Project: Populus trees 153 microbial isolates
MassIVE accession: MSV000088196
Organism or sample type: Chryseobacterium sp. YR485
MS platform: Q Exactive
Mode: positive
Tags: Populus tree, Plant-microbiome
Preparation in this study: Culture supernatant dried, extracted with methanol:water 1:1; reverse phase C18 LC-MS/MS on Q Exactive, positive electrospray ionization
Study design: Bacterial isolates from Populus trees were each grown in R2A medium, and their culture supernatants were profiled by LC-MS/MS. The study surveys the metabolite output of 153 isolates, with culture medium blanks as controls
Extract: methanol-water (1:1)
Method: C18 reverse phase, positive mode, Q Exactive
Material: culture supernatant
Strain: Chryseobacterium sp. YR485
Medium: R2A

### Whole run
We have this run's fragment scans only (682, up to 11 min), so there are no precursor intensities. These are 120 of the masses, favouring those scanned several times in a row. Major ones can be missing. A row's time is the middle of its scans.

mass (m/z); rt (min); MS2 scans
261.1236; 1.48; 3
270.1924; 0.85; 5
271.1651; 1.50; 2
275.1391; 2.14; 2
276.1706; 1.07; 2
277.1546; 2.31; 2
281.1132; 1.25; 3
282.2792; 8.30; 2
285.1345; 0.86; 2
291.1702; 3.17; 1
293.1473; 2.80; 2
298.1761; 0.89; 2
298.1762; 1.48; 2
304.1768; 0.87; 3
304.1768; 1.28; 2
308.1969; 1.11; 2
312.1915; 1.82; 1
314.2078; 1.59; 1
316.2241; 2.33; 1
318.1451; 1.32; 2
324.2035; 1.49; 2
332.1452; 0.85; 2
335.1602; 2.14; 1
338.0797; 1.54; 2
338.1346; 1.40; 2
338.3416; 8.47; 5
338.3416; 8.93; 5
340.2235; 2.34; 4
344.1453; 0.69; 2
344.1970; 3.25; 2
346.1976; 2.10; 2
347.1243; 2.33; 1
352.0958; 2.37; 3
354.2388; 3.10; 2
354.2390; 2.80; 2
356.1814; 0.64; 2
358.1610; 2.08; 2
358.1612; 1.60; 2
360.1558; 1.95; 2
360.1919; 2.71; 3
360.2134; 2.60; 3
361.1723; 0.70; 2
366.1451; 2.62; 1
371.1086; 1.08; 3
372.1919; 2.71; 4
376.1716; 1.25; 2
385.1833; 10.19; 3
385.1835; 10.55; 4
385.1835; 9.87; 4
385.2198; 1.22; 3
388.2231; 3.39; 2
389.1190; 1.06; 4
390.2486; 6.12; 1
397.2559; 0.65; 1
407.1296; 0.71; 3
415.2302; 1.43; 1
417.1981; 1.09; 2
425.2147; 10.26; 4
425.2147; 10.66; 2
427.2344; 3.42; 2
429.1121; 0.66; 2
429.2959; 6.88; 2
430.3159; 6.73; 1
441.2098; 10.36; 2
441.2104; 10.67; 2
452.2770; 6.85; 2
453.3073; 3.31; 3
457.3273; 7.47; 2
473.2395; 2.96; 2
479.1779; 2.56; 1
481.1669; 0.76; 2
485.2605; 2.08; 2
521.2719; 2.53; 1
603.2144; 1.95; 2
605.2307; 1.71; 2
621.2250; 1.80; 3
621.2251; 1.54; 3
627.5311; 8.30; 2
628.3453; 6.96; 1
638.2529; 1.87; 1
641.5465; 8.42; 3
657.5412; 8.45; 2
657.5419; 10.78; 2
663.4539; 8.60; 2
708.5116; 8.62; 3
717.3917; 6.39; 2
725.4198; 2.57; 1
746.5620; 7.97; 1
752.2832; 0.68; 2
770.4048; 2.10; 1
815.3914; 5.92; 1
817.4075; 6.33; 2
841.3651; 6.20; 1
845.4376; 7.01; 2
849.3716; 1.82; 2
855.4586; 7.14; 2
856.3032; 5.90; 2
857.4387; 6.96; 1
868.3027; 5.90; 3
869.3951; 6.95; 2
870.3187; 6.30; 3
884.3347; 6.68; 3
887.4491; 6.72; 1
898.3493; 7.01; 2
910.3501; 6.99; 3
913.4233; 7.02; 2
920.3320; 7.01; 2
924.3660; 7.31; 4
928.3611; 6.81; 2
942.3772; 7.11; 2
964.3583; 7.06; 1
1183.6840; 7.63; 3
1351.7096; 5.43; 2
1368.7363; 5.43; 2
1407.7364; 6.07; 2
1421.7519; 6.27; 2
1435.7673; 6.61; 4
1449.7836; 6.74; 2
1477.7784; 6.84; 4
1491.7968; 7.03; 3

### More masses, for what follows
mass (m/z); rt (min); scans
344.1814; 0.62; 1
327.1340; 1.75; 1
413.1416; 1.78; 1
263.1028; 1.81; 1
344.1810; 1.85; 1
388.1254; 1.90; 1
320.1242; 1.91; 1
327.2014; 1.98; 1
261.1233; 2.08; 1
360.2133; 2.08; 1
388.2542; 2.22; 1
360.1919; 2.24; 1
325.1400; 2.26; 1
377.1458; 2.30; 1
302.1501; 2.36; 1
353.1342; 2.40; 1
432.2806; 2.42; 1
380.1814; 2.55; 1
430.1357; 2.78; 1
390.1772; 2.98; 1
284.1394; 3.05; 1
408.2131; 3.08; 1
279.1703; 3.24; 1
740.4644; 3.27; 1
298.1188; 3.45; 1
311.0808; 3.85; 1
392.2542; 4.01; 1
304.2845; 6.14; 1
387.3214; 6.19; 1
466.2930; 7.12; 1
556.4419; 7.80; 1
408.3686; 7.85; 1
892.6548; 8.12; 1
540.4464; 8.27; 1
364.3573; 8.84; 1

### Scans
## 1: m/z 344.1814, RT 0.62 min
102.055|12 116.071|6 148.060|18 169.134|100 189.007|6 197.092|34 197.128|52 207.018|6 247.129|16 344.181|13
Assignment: [M+H]+ of C15H25N3O6; a weak lead is Pro-Val-Glu, CC(C)C(NC(=O)C1CCCN1)C(=O)NC(CCC(=O)O)C(=O)O or something close to it.
Fragment ions: m/z 102.055 C4H8NO2+; m/z 116.071 C5H10NO2+; m/z 148.060 C5H10NO4+ (loss of C10H16N2O2); m/z 169.134 C9H17N2O+ (loss of C6H9NO5); m/z 197.092 C9H13N2O3+ (loss of C6H13NO3); m/z 197.128 C10H17N2O2+ (loss of C5H9NO4); m/z 247.129 C10H19N2O5+ (loss of C5H7NO); m/z 344.181 C15H26N3O6+ precursor

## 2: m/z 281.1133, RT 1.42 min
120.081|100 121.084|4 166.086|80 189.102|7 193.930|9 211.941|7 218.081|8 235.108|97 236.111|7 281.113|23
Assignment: [M+H]+ of C13H16N2O5. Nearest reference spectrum Asp-Phe, NC(CC(=O)O)C(=O)NC(Cc1ccccc1)C(=O)O; the fit is partial, so an isomer is as likely.
Fragment ions: m/z 120.081 C8H10N+ (loss of C5H7NO5); m/z 166.086 C9H12NO2+ (loss of C4H5NO3); m/z 235.108 C12H15N2O3+ (loss of CH2O2); m/z 281.113 C13H17N2O5+ precursor

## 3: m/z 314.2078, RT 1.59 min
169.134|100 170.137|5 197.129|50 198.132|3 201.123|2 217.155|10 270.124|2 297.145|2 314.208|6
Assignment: [M+H]+ of C15H27N3O4; probably Pro-Val-Val, CC(C)C(NC(=O)C(NC(=O)C1CCCN1)C(C)C)C(=O)O or a near isomer. Likely class: Polypeptides.
Fragment ions: m/z 169.134 C9H17N2O+ (loss of C6H11NO3); m/z 197.129 C10H17N2O2+ (loss of C5H11NO2); m/z 217.155 C10H21N2O3+ (loss of C5H7NO); m/z 314.208 C15H28N3O4+ precursor

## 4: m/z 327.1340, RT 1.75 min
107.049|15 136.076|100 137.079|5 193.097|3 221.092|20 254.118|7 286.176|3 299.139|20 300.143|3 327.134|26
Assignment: [M+H]+ of C18H18N2O4; a weak lead is O=C1NC(Cc2ccc(O)cc2)C(=O)NC1Cc1ccc(O)cc1 or something close to it.
Fragment ions: m/z 107.049 C7H7O+; m/z 136.076 C8H10NO+ (loss of C10H9NO3); m/z 221.092 C11H13N2O3+ (loss of C7H6O); m/z 254.118 C16H16NO2+ (loss of C2H3NO2); m/z 299.139 C17H19N2O3+ (loss of CO); m/z 327.134 C18H19N2O4+ precursor

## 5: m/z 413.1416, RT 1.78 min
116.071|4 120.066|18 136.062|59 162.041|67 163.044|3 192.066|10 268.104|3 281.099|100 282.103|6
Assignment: C15H20N6O8, [M+H]+: N6-Threonylcarbamoyladenosine or an isomer (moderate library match). CC(O)C(NC(=O)Nc1ncnc2c1ncn2C1OC(CO)C(O)C1O)C(=O)O. Belongs to Nucleosides, nucleotides, and analogues / Purine nucleosides.
Fragment ions: m/z 120.066 C4H10NO3+; m/z 136.062 C5H6N5+; m/z 162.041 C6H4N5O+; m/z 268.104 C10H14N5O4+ (loss of C5H7NO4); m/z 281.099 C10H13N6O4+ (loss of C5H8O4)

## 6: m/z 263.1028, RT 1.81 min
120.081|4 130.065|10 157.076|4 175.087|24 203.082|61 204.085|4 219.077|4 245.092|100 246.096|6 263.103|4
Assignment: [M+H]+ of C13H14N2O4; a weak lead is O=C(O)CC1NC(=O)C(Cc2ccccc2)NC1=O or something close to it. Likely class: Carboxylic acids and derivatives.
Fragment ions: m/z 130.065 C9H8N+ (loss of C4H7NO4); m/z 175.087 C10H11N2O+ (loss of C3H4O3); m/z 203.082 C11H11N2O2+ (loss of C2H4O2); m/z 219.077 C11H11N2O3+ (loss of C2H4O); m/z 245.092 C13H13N2O3+ (loss of H2O); m/z 263.103 C13H15N2O4+ precursor

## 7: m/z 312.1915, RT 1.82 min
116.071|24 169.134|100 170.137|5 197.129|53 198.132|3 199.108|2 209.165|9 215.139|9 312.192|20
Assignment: [M+H]+ of C15H25N3O4; a weak lead is Pro-Val-Pro, CC(C)C(NC(=O)C1CCCN1)C(=O)N1CCCC1C(=O)O or something close to it.
Candidates for C15H25N3O4 [M+H]+, with the chance of each: Pro-Val-Pro, CC(C)C(NC(=O)C1CCCN1)C(=O)N1CCCC1C(=O)O: 0.29; Val-pro-pro, CC(C)C(N)C(=O)N1CCCC1C(=O)N1CCCC1C(=O)O: 0.11; something else: 0.60
Fragment ions: m/z 116.071 C5H10NO2+ (loss of C10H16N2O2); m/z 169.134 C9H17N2O+ (loss of C6H9NO3); m/z 197.129 C10H17N2O2+ (loss of C5H9NO2); m/z 209.165 C12H21N2O+ (loss of C3H5NO3); m/z 215.139 C10H19N2O3+ (loss of C5H7NO); m/z 312.192 C15H26N3O4+ precursor

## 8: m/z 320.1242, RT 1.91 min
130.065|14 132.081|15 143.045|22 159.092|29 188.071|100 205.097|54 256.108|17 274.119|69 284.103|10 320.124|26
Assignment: [M+H]+ of C15H17N3O5; a weak lead is NC(CC(=O)NC(Cc1c[nH]c2ccccc12)C(=O)O)C(=O)O or something close to it.
Candidates for C15H17N3O5 [M+H]+, with the chance of each: NC(CC(=O)NC(Cc1c[nH]c2ccccc12)C(=O)O)C(=O)O: 0.40; aspartyltryptophan, NC(CC(=O)O)C(=O)NC(Cc1c[nH]c2ccccc12)C(=O)O: 0.21; something else: 0.39
Fragment ions: m/z 130.065 C9H8N+ (loss of C6H10N2O5); m/z 132.081 C9H10N+ (loss of C6H8N2O5); m/z 143.045 C5H7N2O3+ (loss of C10H11NO2); m/z 159.092 C10H11N2+ (loss of C5H7NO5); m/z 188.071 C11H10NO2+ (loss of C4H8N2O3); m/z 205.097 C11H13N2O2+ (loss of C4H5NO3); m/z 256.108 C14H14N3O2+ (loss of CH2O2 + H2O); m/z 274.119 C14H16N3O3+ (loss of CH2O2); m/z 284.103 C15H14N3O3+ (loss of 2 H2O); m/z 320.124 C15H18N3O5+ precursor

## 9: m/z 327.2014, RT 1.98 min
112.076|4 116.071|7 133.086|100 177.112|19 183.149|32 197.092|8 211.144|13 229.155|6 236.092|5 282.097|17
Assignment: Tentatively heptaethylene glycol, OCCOCCOCCOCCOCCOCCOCCO (C14H30O8, [M+H]+).
Candidates for C14H30O8 [M+H]+, with the chance of each: heptaethylene glycol, OCCOCCOCCOCCOCCOCCOCCO: 0.62; something else: 0.38
Fragment ions: m/z 133.086 C6H13O3+ (loss of C8H18O5); m/z 177.112 C8H17O4+ (loss of C6H14O4)

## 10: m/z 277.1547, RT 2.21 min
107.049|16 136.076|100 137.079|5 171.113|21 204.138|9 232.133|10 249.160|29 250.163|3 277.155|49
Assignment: Level 3: C15H20N2O3 | [M+H]+ | Cyclo(Tyr-Leu) or isomer | C1(=O)NC(CC(C)C)C(=O)NC1Cc1ccc(O)cc1. (Organic acids and derivatives > Carboxylic acids and derivatives).
Fragment ions: m/z 107.049 C7H7O+ (loss of C8H14N2O2); m/z 136.076 C8H10NO+ (loss of C7H11NO2); m/z 171.113 C8H15N2O2+ (loss of C7H6O); m/z 232.133 C14H18NO2+ (loss of CH3NO); m/z 249.160 C14H21N2O2+ (loss of CO); m/z 277.155 C15H21N2O3+ precursor

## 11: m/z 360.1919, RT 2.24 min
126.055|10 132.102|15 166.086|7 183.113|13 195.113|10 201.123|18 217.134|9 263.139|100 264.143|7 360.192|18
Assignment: [M+H]+ of C19H25N3O4; a weak lead is Pro-Pro-Phe, O=C(O)C(Cc1ccccc1)NC(=O)C1CCCN1C(=O)C1CCCN1 or something close to it. Likely class: Polypeptides.
Fragment ions: m/z 126.055 C6H8NO2+; m/z 132.102 C6H14NO2+; m/z 166.086 C9H12NO2+ (loss of C10H14N2O2); m/z 183.113 C9H15N2O2+ (loss of C10H11NO2); m/z 195.113 C10H15N2O2+ (loss of C9H11NO2); m/z 201.123 C9H17N2O3+ (loss of C10H9NO); m/z 217.134 C13H17N2O+ (loss of C6H9NO3); m/z 263.139 C14H19N2O3+ (loss of C5H7NO); m/z 360.192 C19H26N3O4+ precursor

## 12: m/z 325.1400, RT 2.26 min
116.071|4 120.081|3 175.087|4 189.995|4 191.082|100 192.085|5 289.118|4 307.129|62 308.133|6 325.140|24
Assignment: Tentatively Quinoxalinedione + 2Methyl +, Cc1cc2[nH]c(=O)c(=O)n(CC(O)C(O)C(O)CO)c2cc1C (C15H20N2O6, [M+H]+). Likely class: Diazanaphthalenes.
Candidates for C15H20N2O6 [M+H]+, with the chance of each: Quinoxalinedione + 2Methyl +, Cc1cc2[nH]c(=O)c(=O)n(CC(O)C(O)C(O)CO)c2cc1C: 0.57; CC1NC(=O)c2ccccc2N(CC(O)C(O)C(O)CO)C1=O: 0.04; Cc1cc2[nH]c(=O)c(=O)[nH]c2c(CC(O)C(O)C(O)CO)c1C: 0.04; something else: 0.35
Fragment ions: m/z 116.071 C5H10NO2+; m/z 191.082 C10H11N2O2+ (loss of C5H10O4); m/z 307.129 C15H19N2O5+ (loss of H2O); m/z 325.140 C15H21N2O6+ precursor

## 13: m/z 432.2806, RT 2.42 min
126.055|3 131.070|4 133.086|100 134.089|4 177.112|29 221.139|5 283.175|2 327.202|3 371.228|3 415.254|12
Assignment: Best structure, with high confidence: Nonaethylene glycol, OCCOCCOCCOCCOCCOCCOCCOCCOCCO (C18H38O10, [M+NH4]+).
Candidates for C18H38O10 [M+NH4]+, with the chance of each: Nonaethylene glycol, OCCOCCOCCOCCOCCOCCOCCOCCOCCO: 0.92; something else: 0.08
Fragment ions: m/z 133.086 C6H13O3+; m/z 177.112 C8H17O4+; m/z 221.139 C10H21O5+; m/z 415.254 C18H39O10+ (loss of NH3)

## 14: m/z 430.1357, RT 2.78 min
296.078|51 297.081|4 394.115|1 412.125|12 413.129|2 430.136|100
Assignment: Tentatively O=c1[nH]c(=O)c2nc(-c3c[nH]c4ccccc34)c(=O)n(CC(O)C(O)C(O)CO)c2[nH]1 (C19H19N5O7, [M+H]+). Likely class: Pteridines and derivatives.
Candidates for C19H19N5O7 [M+H]+, with the chance of each: O=c1[nH]c(=O)c2nc(-c3c[nH]c4ccccc34)c(=O)n(CC(O)C(O)C(O)CO)c2[nH]1: 0.63; something else: 0.37
Fragment ions: m/z 296.078 C14H10N5O3+ (loss of C5H10O4); m/z 412.125 C19H18N5O6+ (loss of H2O); m/z 430.136 C19H20N5O7+ precursor

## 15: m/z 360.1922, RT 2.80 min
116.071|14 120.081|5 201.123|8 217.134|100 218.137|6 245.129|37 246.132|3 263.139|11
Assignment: [M+H]+ of C19H25N3O4; probably Pro-Phe-Pro, O=C(NC(Cc1ccccc1)C(=O)N1CCCC1C(=O)O)C1CCCN1 or a near isomer. Likely class: Polypeptides.
Fragment ions: m/z 116.071 C5H10NO2+; m/z 120.081 C8H10N+; m/z 201.123 C9H17N2O3+ (loss of C10H9NO); m/z 217.134 C13H17N2O+ (loss of C6H9NO3); m/z 245.129 C14H17N2O2+ (loss of C5H9NO2); m/z 263.139 C14H19N2O3+ (loss of C5H7NO)

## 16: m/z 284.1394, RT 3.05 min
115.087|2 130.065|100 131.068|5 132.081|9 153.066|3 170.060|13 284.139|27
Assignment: Level 2: cyclo(L-Trp-L-Pro) | C16H17N3O2 | [M+H]+ | O=C1NC(Cc2c[nH]c3ccccc23)C(=O)N2CCCC12. Belongs to Carboxylic acids and derivatives.
Fragment ions: m/z 115.087 C5H11N2O+ (loss of C11H7NO); m/z 130.065 C9H8N+ indolylmethyl (quinolinium); m/z 132.081 C9H10N+ (loss of C7H8N2O2); m/z 153.066 C7H9N2O2+ (loss of C9H9N); m/z 170.060 C11H8NO+ (loss of C5H10N2O); m/z 284.139 C16H18N3O2+ precursor

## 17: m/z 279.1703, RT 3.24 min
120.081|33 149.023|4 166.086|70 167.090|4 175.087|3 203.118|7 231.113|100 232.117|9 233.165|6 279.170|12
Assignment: [M+H]+ of C15H22N2O3; a weak lead is H-Leu-Phe-OH, CC(C)CC(N)C(=O)NC(Cc1ccccc1)C(=O)O or something close to it. Likely class: Carboxylic acids and derivatives.
Fragment ions: m/z 120.081 C8H10N+ (loss of C7H13NO3); m/z 166.086 C9H12NO2+ (loss of C6H11NO); m/z 203.118 C12H15N2O+ (loss of C3H8O2); m/z 231.113 C13H15N2O2+; m/z 233.165 C14H21N2O+ (loss of CH2O2); m/z 279.170 C15H23N2O3+ precursor

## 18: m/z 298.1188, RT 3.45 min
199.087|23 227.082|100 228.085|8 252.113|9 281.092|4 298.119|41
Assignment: Tentatively Cc1nc(C(=O)NC(C)C(=O)O)cc2c1[nH]c1ccccc12 (C16H15N3O3, [M+H]+).
Candidates for C16H15N3O3 [M+H]+, with the chance of each: Cc1nc(C(=O)NC(C)C(=O)O)cc2c1[nH]c1ccccc12: 0.56; something else: 0.44
Fragment ions: m/z 199.087 C12H11N2O+ (loss of C4H5NO2); m/z 227.082 C13H11N2O2+ (loss of C3H5NO); m/z 252.113 C15H14N3O+ (loss of CH2O2); m/z 281.092 C16H13N2O3+ (loss of NH3); m/z 298.119 C16H16N3O3+ precursor

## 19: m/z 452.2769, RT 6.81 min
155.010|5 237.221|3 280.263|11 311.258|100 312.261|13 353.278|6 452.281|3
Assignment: [M+H]+ of LPE 16:1, C21H42NO7P (rule-based lipid annotation).
Fragment ions: m/z 155.010 C3H8O5P+; m/z 280.263 C18H34NO+ (loss of C3H9O6P); m/z 311.258 C19H35O3+ (loss of C2H8NO4P); m/z 452.281 C21H43NO7P+ precursor

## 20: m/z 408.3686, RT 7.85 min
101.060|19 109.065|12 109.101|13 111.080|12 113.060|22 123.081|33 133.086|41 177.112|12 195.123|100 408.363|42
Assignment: [M+NH4]+ of C22H46O5; a weak lead is 2-[2-[2-(2-tetradecoxyethoxy)ethoxy]ethoxy]ethanol, CCCCCCCCCCCCCCOCCOCCOCCOCCO or something close to it.
Fragment ions: m/z 101.060 C5H9O2+; m/z 109.065 C7H9O+; m/z 109.101 C8H13+; m/z 111.080 C7H11O+; m/z 113.060 C6H9O2+; m/z 123.081 C8H11O+; m/z 195.123 C8H19O5+

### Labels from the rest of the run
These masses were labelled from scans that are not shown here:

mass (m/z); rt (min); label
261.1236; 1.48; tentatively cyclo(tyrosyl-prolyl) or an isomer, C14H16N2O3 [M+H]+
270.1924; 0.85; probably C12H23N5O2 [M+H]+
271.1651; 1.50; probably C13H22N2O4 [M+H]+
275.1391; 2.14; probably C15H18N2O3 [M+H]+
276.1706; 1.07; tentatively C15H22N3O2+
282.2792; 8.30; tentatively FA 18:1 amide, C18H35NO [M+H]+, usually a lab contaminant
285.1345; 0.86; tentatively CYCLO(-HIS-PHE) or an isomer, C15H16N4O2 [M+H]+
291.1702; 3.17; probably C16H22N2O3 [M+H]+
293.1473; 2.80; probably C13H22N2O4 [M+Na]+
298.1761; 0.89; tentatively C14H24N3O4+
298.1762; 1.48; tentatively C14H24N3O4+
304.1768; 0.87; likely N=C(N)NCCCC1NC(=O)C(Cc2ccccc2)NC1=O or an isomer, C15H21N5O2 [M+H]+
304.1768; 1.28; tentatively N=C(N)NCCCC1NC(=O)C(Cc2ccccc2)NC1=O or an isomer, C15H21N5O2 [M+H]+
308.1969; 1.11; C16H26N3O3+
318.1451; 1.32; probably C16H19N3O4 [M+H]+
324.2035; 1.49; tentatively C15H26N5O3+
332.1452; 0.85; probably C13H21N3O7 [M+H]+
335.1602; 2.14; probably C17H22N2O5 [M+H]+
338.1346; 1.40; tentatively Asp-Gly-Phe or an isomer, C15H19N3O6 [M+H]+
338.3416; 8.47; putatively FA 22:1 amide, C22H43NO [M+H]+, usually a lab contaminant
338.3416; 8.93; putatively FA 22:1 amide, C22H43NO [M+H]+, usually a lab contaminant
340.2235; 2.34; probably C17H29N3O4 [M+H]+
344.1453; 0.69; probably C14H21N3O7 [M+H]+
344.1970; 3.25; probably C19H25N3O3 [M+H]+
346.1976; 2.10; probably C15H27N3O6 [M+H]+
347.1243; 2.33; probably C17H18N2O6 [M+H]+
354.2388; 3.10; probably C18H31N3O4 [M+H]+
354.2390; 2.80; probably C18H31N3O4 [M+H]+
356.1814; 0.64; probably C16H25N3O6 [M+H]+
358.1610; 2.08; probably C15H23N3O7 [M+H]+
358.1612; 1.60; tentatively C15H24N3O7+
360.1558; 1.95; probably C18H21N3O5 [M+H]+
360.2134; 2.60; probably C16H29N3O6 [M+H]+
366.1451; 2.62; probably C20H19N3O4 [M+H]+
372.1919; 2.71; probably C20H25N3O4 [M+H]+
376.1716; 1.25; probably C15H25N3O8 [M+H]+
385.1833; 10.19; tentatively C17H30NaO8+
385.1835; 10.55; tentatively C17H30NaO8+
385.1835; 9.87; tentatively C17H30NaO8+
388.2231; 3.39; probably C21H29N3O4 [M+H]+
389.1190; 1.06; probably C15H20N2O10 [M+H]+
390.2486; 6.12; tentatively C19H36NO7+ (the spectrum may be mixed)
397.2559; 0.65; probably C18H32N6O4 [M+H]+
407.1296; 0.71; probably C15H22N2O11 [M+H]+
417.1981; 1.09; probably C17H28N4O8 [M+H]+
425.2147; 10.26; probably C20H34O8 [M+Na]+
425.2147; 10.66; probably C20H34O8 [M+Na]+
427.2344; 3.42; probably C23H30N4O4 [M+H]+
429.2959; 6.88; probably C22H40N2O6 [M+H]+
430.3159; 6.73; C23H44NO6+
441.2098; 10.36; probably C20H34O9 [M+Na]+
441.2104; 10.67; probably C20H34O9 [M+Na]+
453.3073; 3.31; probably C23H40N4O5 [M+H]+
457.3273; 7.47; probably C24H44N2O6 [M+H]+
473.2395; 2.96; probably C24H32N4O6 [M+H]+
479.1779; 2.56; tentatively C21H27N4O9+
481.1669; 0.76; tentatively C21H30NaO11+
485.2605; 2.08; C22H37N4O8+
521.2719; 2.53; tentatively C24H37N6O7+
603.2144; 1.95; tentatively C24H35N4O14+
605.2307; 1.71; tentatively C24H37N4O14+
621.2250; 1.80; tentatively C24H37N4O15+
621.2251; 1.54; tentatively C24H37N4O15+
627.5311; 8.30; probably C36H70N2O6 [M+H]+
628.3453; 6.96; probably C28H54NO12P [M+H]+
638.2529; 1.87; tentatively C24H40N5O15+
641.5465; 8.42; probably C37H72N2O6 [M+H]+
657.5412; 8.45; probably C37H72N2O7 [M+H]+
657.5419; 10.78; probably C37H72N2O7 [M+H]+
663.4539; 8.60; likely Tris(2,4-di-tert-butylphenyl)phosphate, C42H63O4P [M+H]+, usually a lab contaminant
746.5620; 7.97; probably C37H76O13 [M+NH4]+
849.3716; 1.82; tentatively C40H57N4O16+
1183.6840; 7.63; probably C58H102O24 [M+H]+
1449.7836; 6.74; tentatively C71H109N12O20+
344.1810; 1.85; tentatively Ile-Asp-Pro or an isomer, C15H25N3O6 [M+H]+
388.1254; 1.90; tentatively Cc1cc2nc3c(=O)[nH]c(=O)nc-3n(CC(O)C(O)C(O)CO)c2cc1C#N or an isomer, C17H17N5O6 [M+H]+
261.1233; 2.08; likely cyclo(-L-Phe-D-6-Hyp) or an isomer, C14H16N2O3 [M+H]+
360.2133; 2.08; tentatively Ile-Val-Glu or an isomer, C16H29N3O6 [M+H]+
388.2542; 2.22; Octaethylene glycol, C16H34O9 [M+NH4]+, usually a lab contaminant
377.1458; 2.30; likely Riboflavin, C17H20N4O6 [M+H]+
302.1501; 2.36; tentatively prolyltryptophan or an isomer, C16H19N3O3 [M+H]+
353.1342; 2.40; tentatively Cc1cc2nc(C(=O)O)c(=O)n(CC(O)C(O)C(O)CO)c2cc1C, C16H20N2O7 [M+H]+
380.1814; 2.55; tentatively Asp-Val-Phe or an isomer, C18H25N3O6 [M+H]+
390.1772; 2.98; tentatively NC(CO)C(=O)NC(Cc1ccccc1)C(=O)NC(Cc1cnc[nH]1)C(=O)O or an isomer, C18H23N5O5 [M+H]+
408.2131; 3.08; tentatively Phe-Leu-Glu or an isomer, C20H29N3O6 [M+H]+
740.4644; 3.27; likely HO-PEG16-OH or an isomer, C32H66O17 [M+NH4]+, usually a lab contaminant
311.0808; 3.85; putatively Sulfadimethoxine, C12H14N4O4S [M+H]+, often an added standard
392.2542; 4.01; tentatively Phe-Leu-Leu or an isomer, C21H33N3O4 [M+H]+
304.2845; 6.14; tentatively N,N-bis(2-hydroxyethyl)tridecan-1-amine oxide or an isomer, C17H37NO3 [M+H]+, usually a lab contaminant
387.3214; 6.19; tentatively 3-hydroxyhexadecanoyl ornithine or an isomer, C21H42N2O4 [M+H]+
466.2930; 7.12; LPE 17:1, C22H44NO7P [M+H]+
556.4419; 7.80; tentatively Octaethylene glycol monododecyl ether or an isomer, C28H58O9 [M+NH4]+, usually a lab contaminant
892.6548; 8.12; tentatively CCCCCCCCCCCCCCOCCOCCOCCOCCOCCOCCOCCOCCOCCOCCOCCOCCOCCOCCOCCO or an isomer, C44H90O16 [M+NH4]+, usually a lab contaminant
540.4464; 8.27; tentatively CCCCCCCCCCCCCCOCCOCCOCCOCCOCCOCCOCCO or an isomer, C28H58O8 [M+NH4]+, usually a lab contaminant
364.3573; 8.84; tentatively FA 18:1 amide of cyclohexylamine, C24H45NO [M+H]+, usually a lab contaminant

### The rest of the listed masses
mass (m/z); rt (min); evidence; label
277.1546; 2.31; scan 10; tentatively Cyclo(Tyr-Leu) or an isomer, C15H20N2O3 [M+H]+
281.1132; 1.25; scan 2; tentatively Asp-Phe or an isomer, C13H16N2O5 [M+H]+
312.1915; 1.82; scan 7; tentatively Pro-Val-Pro or an isomer, C15H25N3O4 [M+H]+
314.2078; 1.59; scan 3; likely Pro-Val-Val or an isomer, C15H27N3O4 [M+H]+
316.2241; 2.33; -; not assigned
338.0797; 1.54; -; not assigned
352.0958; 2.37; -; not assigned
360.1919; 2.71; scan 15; likely Pro-Phe-Pro or an isomer, C19H25N3O4 [M+H]+
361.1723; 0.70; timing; probably [M+NH4]+ of the molecule that gives 344.1453 (C14H21N3O7)
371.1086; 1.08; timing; probably [M+H-H2O]+ of the molecule that gives 389.1190 (C15H20N2O10)
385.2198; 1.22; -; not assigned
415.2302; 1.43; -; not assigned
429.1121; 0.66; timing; probably [M+Na]+ of the molecule that gives 407.1296 (C15H22N2O11)
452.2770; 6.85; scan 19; LPE 16:1, C21H42NO7P [M+H]+
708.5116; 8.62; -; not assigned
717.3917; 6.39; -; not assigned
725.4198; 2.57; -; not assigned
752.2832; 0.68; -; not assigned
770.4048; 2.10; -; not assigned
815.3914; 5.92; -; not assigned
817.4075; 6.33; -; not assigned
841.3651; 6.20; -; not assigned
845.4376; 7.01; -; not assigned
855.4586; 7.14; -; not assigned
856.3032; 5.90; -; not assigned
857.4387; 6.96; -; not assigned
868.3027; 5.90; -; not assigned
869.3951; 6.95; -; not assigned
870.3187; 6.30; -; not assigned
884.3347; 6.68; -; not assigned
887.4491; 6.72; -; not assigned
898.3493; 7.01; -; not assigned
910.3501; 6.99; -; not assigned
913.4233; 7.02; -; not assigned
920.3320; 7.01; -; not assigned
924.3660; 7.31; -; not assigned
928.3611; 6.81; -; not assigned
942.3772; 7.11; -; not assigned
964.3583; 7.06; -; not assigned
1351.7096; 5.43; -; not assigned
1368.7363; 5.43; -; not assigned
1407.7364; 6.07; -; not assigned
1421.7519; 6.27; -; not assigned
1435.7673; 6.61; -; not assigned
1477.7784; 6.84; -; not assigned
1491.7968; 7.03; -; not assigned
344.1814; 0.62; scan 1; tentatively Pro-Val-Glu or an isomer, C15H25N3O6 [M+H]+
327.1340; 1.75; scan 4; tentatively O=C1NC(Cc2ccc(O)cc2)C(=O)NC1Cc1ccc(O)cc1 or an isomer, C18H18N2O4 [M+H]+
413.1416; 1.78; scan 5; tentatively N6-Threonylcarbamoyladenosine or an isomer, C15H20N6O8 [M+H]+
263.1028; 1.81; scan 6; tentatively O=C(O)CC1NC(=O)C(Cc2ccccc2)NC1=O or an isomer, C13H14N2O4 [M+H]+
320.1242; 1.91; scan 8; tentatively NC(CC(=O)NC(Cc1c[nH]c2ccccc12)C(=O)O)C(=O)O or an isomer, C15H17N3O5 [M+H]+
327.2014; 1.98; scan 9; tentatively heptaethylene glycol, C14H30O8 [M+H]+, usually a lab contaminant
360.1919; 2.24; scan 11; tentatively Pro-Pro-Phe or an isomer, C19H25N3O4 [M+H]+
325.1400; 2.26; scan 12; tentatively Quinoxalinedione + 2Methyl +, C15H20N2O6 [M+H]+
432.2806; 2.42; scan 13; Nonaethylene glycol, C18H38O10 [M+NH4]+, usually a lab contaminant
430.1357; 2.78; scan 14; tentatively O=c1[nH]c(=O)c2nc(-c3c[nH]c4ccccc34)c(=O)n(CC(O)C(O)C(O)CO)c2[nH]1, C19H19N5O7 [M+H]+
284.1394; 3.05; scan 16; putatively cyclo(L-Trp-L-Pro), C16H17N3O2 [M+H]+
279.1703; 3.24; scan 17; tentatively H-Leu-Phe-OH or an isomer, C15H22N2O3 [M+H]+
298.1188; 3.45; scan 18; tentatively Cc1nc(C(=O)NC(C)C(=O)O)cc2c1[nH]c1ccccc12, C16H15N3O3 [M+H]+
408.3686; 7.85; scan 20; tentatively 2-[2-[2-(2-tetradecoxyethoxy)ethoxy]ethoxy]ethanol or an isomer, C22H46O5 [M+NH4]+, usually a lab contaminant

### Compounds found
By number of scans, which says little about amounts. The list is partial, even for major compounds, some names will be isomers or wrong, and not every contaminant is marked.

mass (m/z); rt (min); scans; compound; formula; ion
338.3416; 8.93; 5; putatively FA 22:1 amide, usually a lab contaminant; C22H43NO; [M+H]+
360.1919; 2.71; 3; likely Pro-Phe-Pro or an isomer; C19H25N3O4; [M+H]+
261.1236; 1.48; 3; tentatively cyclo(tyrosyl-prolyl) or an isomer; C14H16N2O3; [M+H]+
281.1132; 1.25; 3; tentatively Asp-Phe or an isomer; C13H16N2O5; [M+H]+
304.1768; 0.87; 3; likely N=C(N)NCCCC1NC(=O)C(Cc2ccccc2)NC1=O or an isomer; C15H21N5O2; [M+H]+
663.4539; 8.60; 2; likely Tris(2,4-di-tert-butylphenyl)phosphate, usually a lab contaminant; C42H63O4P; [M+H]+
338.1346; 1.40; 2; tentatively Asp-Gly-Phe or an isomer; C15H19N3O6; [M+H]+
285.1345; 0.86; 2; tentatively CYCLO(-HIS-PHE) or an isomer; C15H16N4O2; [M+H]+
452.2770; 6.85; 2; LPE 16:1; C21H42NO7P; [M+H]+
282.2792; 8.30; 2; tentatively FA 18:1 amide, usually a lab contaminant; C18H35NO; [M+H]+
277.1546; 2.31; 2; tentatively Cyclo(Tyr-Leu) or an isomer; C15H20N2O3; [M+H]+
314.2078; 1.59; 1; likely Pro-Val-Val or an isomer; C15H27N3O4; [M+H]+
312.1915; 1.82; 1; tentatively Pro-Val-Pro or an isomer; C15H25N3O4; [M+H]+
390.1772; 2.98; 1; tentatively NC(CO)C(=O)NC(Cc1ccccc1)C(=O)NC(Cc1cnc[nH]1)C(=O)O or an isomer; C18H23N5O5; [M+H]+
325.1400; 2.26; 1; tentatively Quinoxalinedione + 2Methyl +; C15H20N2O6; [M+H]+
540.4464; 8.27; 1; tentatively CCCCCCCCCCCCCCOCCOCCOCCOCCOCCOCCOCCO or an isomer, usually a lab contaminant; C28H58O8; [M+NH4]+
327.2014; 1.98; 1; tentatively heptaethylene glycol, usually a lab contaminant; C14H30O8; [M+H]+
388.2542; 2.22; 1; Octaethylene glycol, usually a lab contaminant; C16H34O9; [M+NH4]+
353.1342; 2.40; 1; tentatively Cc1cc2nc(C(=O)O)c(=O)n(CC(O)C(O)C(O)CO)c2cc1C; C16H20N2O7; [M+H]+
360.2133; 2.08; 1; tentatively Ile-Val-Glu or an isomer; C16H29N3O6; [M+H]+
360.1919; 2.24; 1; tentatively Pro-Pro-Phe or an isomer; C19H25N3O4; [M+H]+
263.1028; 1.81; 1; tentatively O=C(O)CC1NC(=O)C(Cc2ccccc2)NC1=O or an isomer; C13H14N2O4; [M+H]+
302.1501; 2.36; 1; tentatively prolyltryptophan or an isomer; C16H19N3O3; [M+H]+
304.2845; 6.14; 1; tentatively N,N-bis(2-hydroxyethyl)tridecan-1-amine oxide or an isomer, usually a lab contaminant; C17H37NO3; [M+H]+
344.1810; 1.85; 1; tentatively Ile-Asp-Pro or an isomer; C15H25N3O6; [M+H]+
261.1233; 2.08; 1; likely cyclo(-L-Phe-D-6-Hyp) or an isomer; C14H16N2O3; [M+H]+
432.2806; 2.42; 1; Nonaethylene glycol, usually a lab contaminant; C18H38O10; [M+NH4]+
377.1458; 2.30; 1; likely Riboflavin; C17H20N4O6; [M+H]+
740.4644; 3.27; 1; likely HO-PEG16-OH or an isomer, usually a lab contaminant; C32H66O17; [M+NH4]+
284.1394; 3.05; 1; putatively cyclo(L-Trp-L-Pro); C16H17N3O2; [M+H]+
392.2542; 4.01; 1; tentatively Phe-Leu-Leu or an isomer; C21H33N3O4; [M+H]+
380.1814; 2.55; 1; tentatively Asp-Val-Phe or an isomer; C18H25N3O6; [M+H]+
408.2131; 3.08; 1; tentatively Phe-Leu-Glu or an isomer; C20H29N3O6; [M+H]+
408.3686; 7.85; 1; tentatively 2-[2-[2-(2-tetradecoxyethoxy)ethoxy]ethoxy]ethanol or an isomer, usually a lab contaminant; C22H46O5; [M+NH4]+
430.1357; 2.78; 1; tentatively O=c1[nH]c(=O)c2nc(-c3c[nH]c4ccccc34)c(=O)n(CC(O)C(O)C(O)CO)c2[nH]1; C19H19N5O7; [M+H]+
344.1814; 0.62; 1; tentatively Pro-Val-Glu or an isomer; C15H25N3O6; [M+H]+
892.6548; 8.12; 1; tentatively CCCCCCCCCCCCCCOCCOCCOCCOCCOCCOCCOCCOCCOCCOCCOCCOCCOCCOCCOCCO or an isomer, usually a lab contaminant; C44H90O16; [M+NH4]+
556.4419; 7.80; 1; tentatively Octaethylene glycol monododecyl ether or an isomer, usually a lab contaminant; C28H58O9; [M+NH4]+
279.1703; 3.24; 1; tentatively H-Leu-Phe-OH or an isomer; C15H22N2O3; [M+H]+
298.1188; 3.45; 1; tentatively Cc1nc(C(=O)NC(C)C(=O)O)cc2c1[nH]c1ccccc12; C16H15N3O3; [M+H]+
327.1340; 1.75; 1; tentatively O=C1NC(Cc2ccc(O)cc2)C(=O)NC1Cc1ccc(O)cc1 or an isomer; C18H18N2O4; [M+H]+
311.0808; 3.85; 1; putatively Sulfadimethoxine, often an added standard; C12H14N4O4S; [M+H]+
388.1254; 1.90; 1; tentatively Cc1cc2nc3c(=O)[nH]c(=O)nc-3n(CC(O)C(O)C(O)CO)c2cc1C#N or an isomer; C17H17N5O6; [M+H]+
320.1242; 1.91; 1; tentatively NC(CC(=O)NC(Cc1c[nH]c2ccccc12)C(=O)O)C(=O)O or an isomer; C15H17N3O5; [M+H]+
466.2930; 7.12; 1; LPE 17:1; C22H44NO7P; [M+H]+
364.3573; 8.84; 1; tentatively FA 18:1 amide of cyclohexylamine, usually a lab contaminant; C24H45NO; [M+H]+
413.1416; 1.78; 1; tentatively N6-Threonylcarbamoyladenosine or an isomer; C15H20N6O8; [M+H]+
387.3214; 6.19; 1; tentatively 3-hydroxyhexadecanoyl ornithine or an isomer; C21H42N2O4; [M+H]+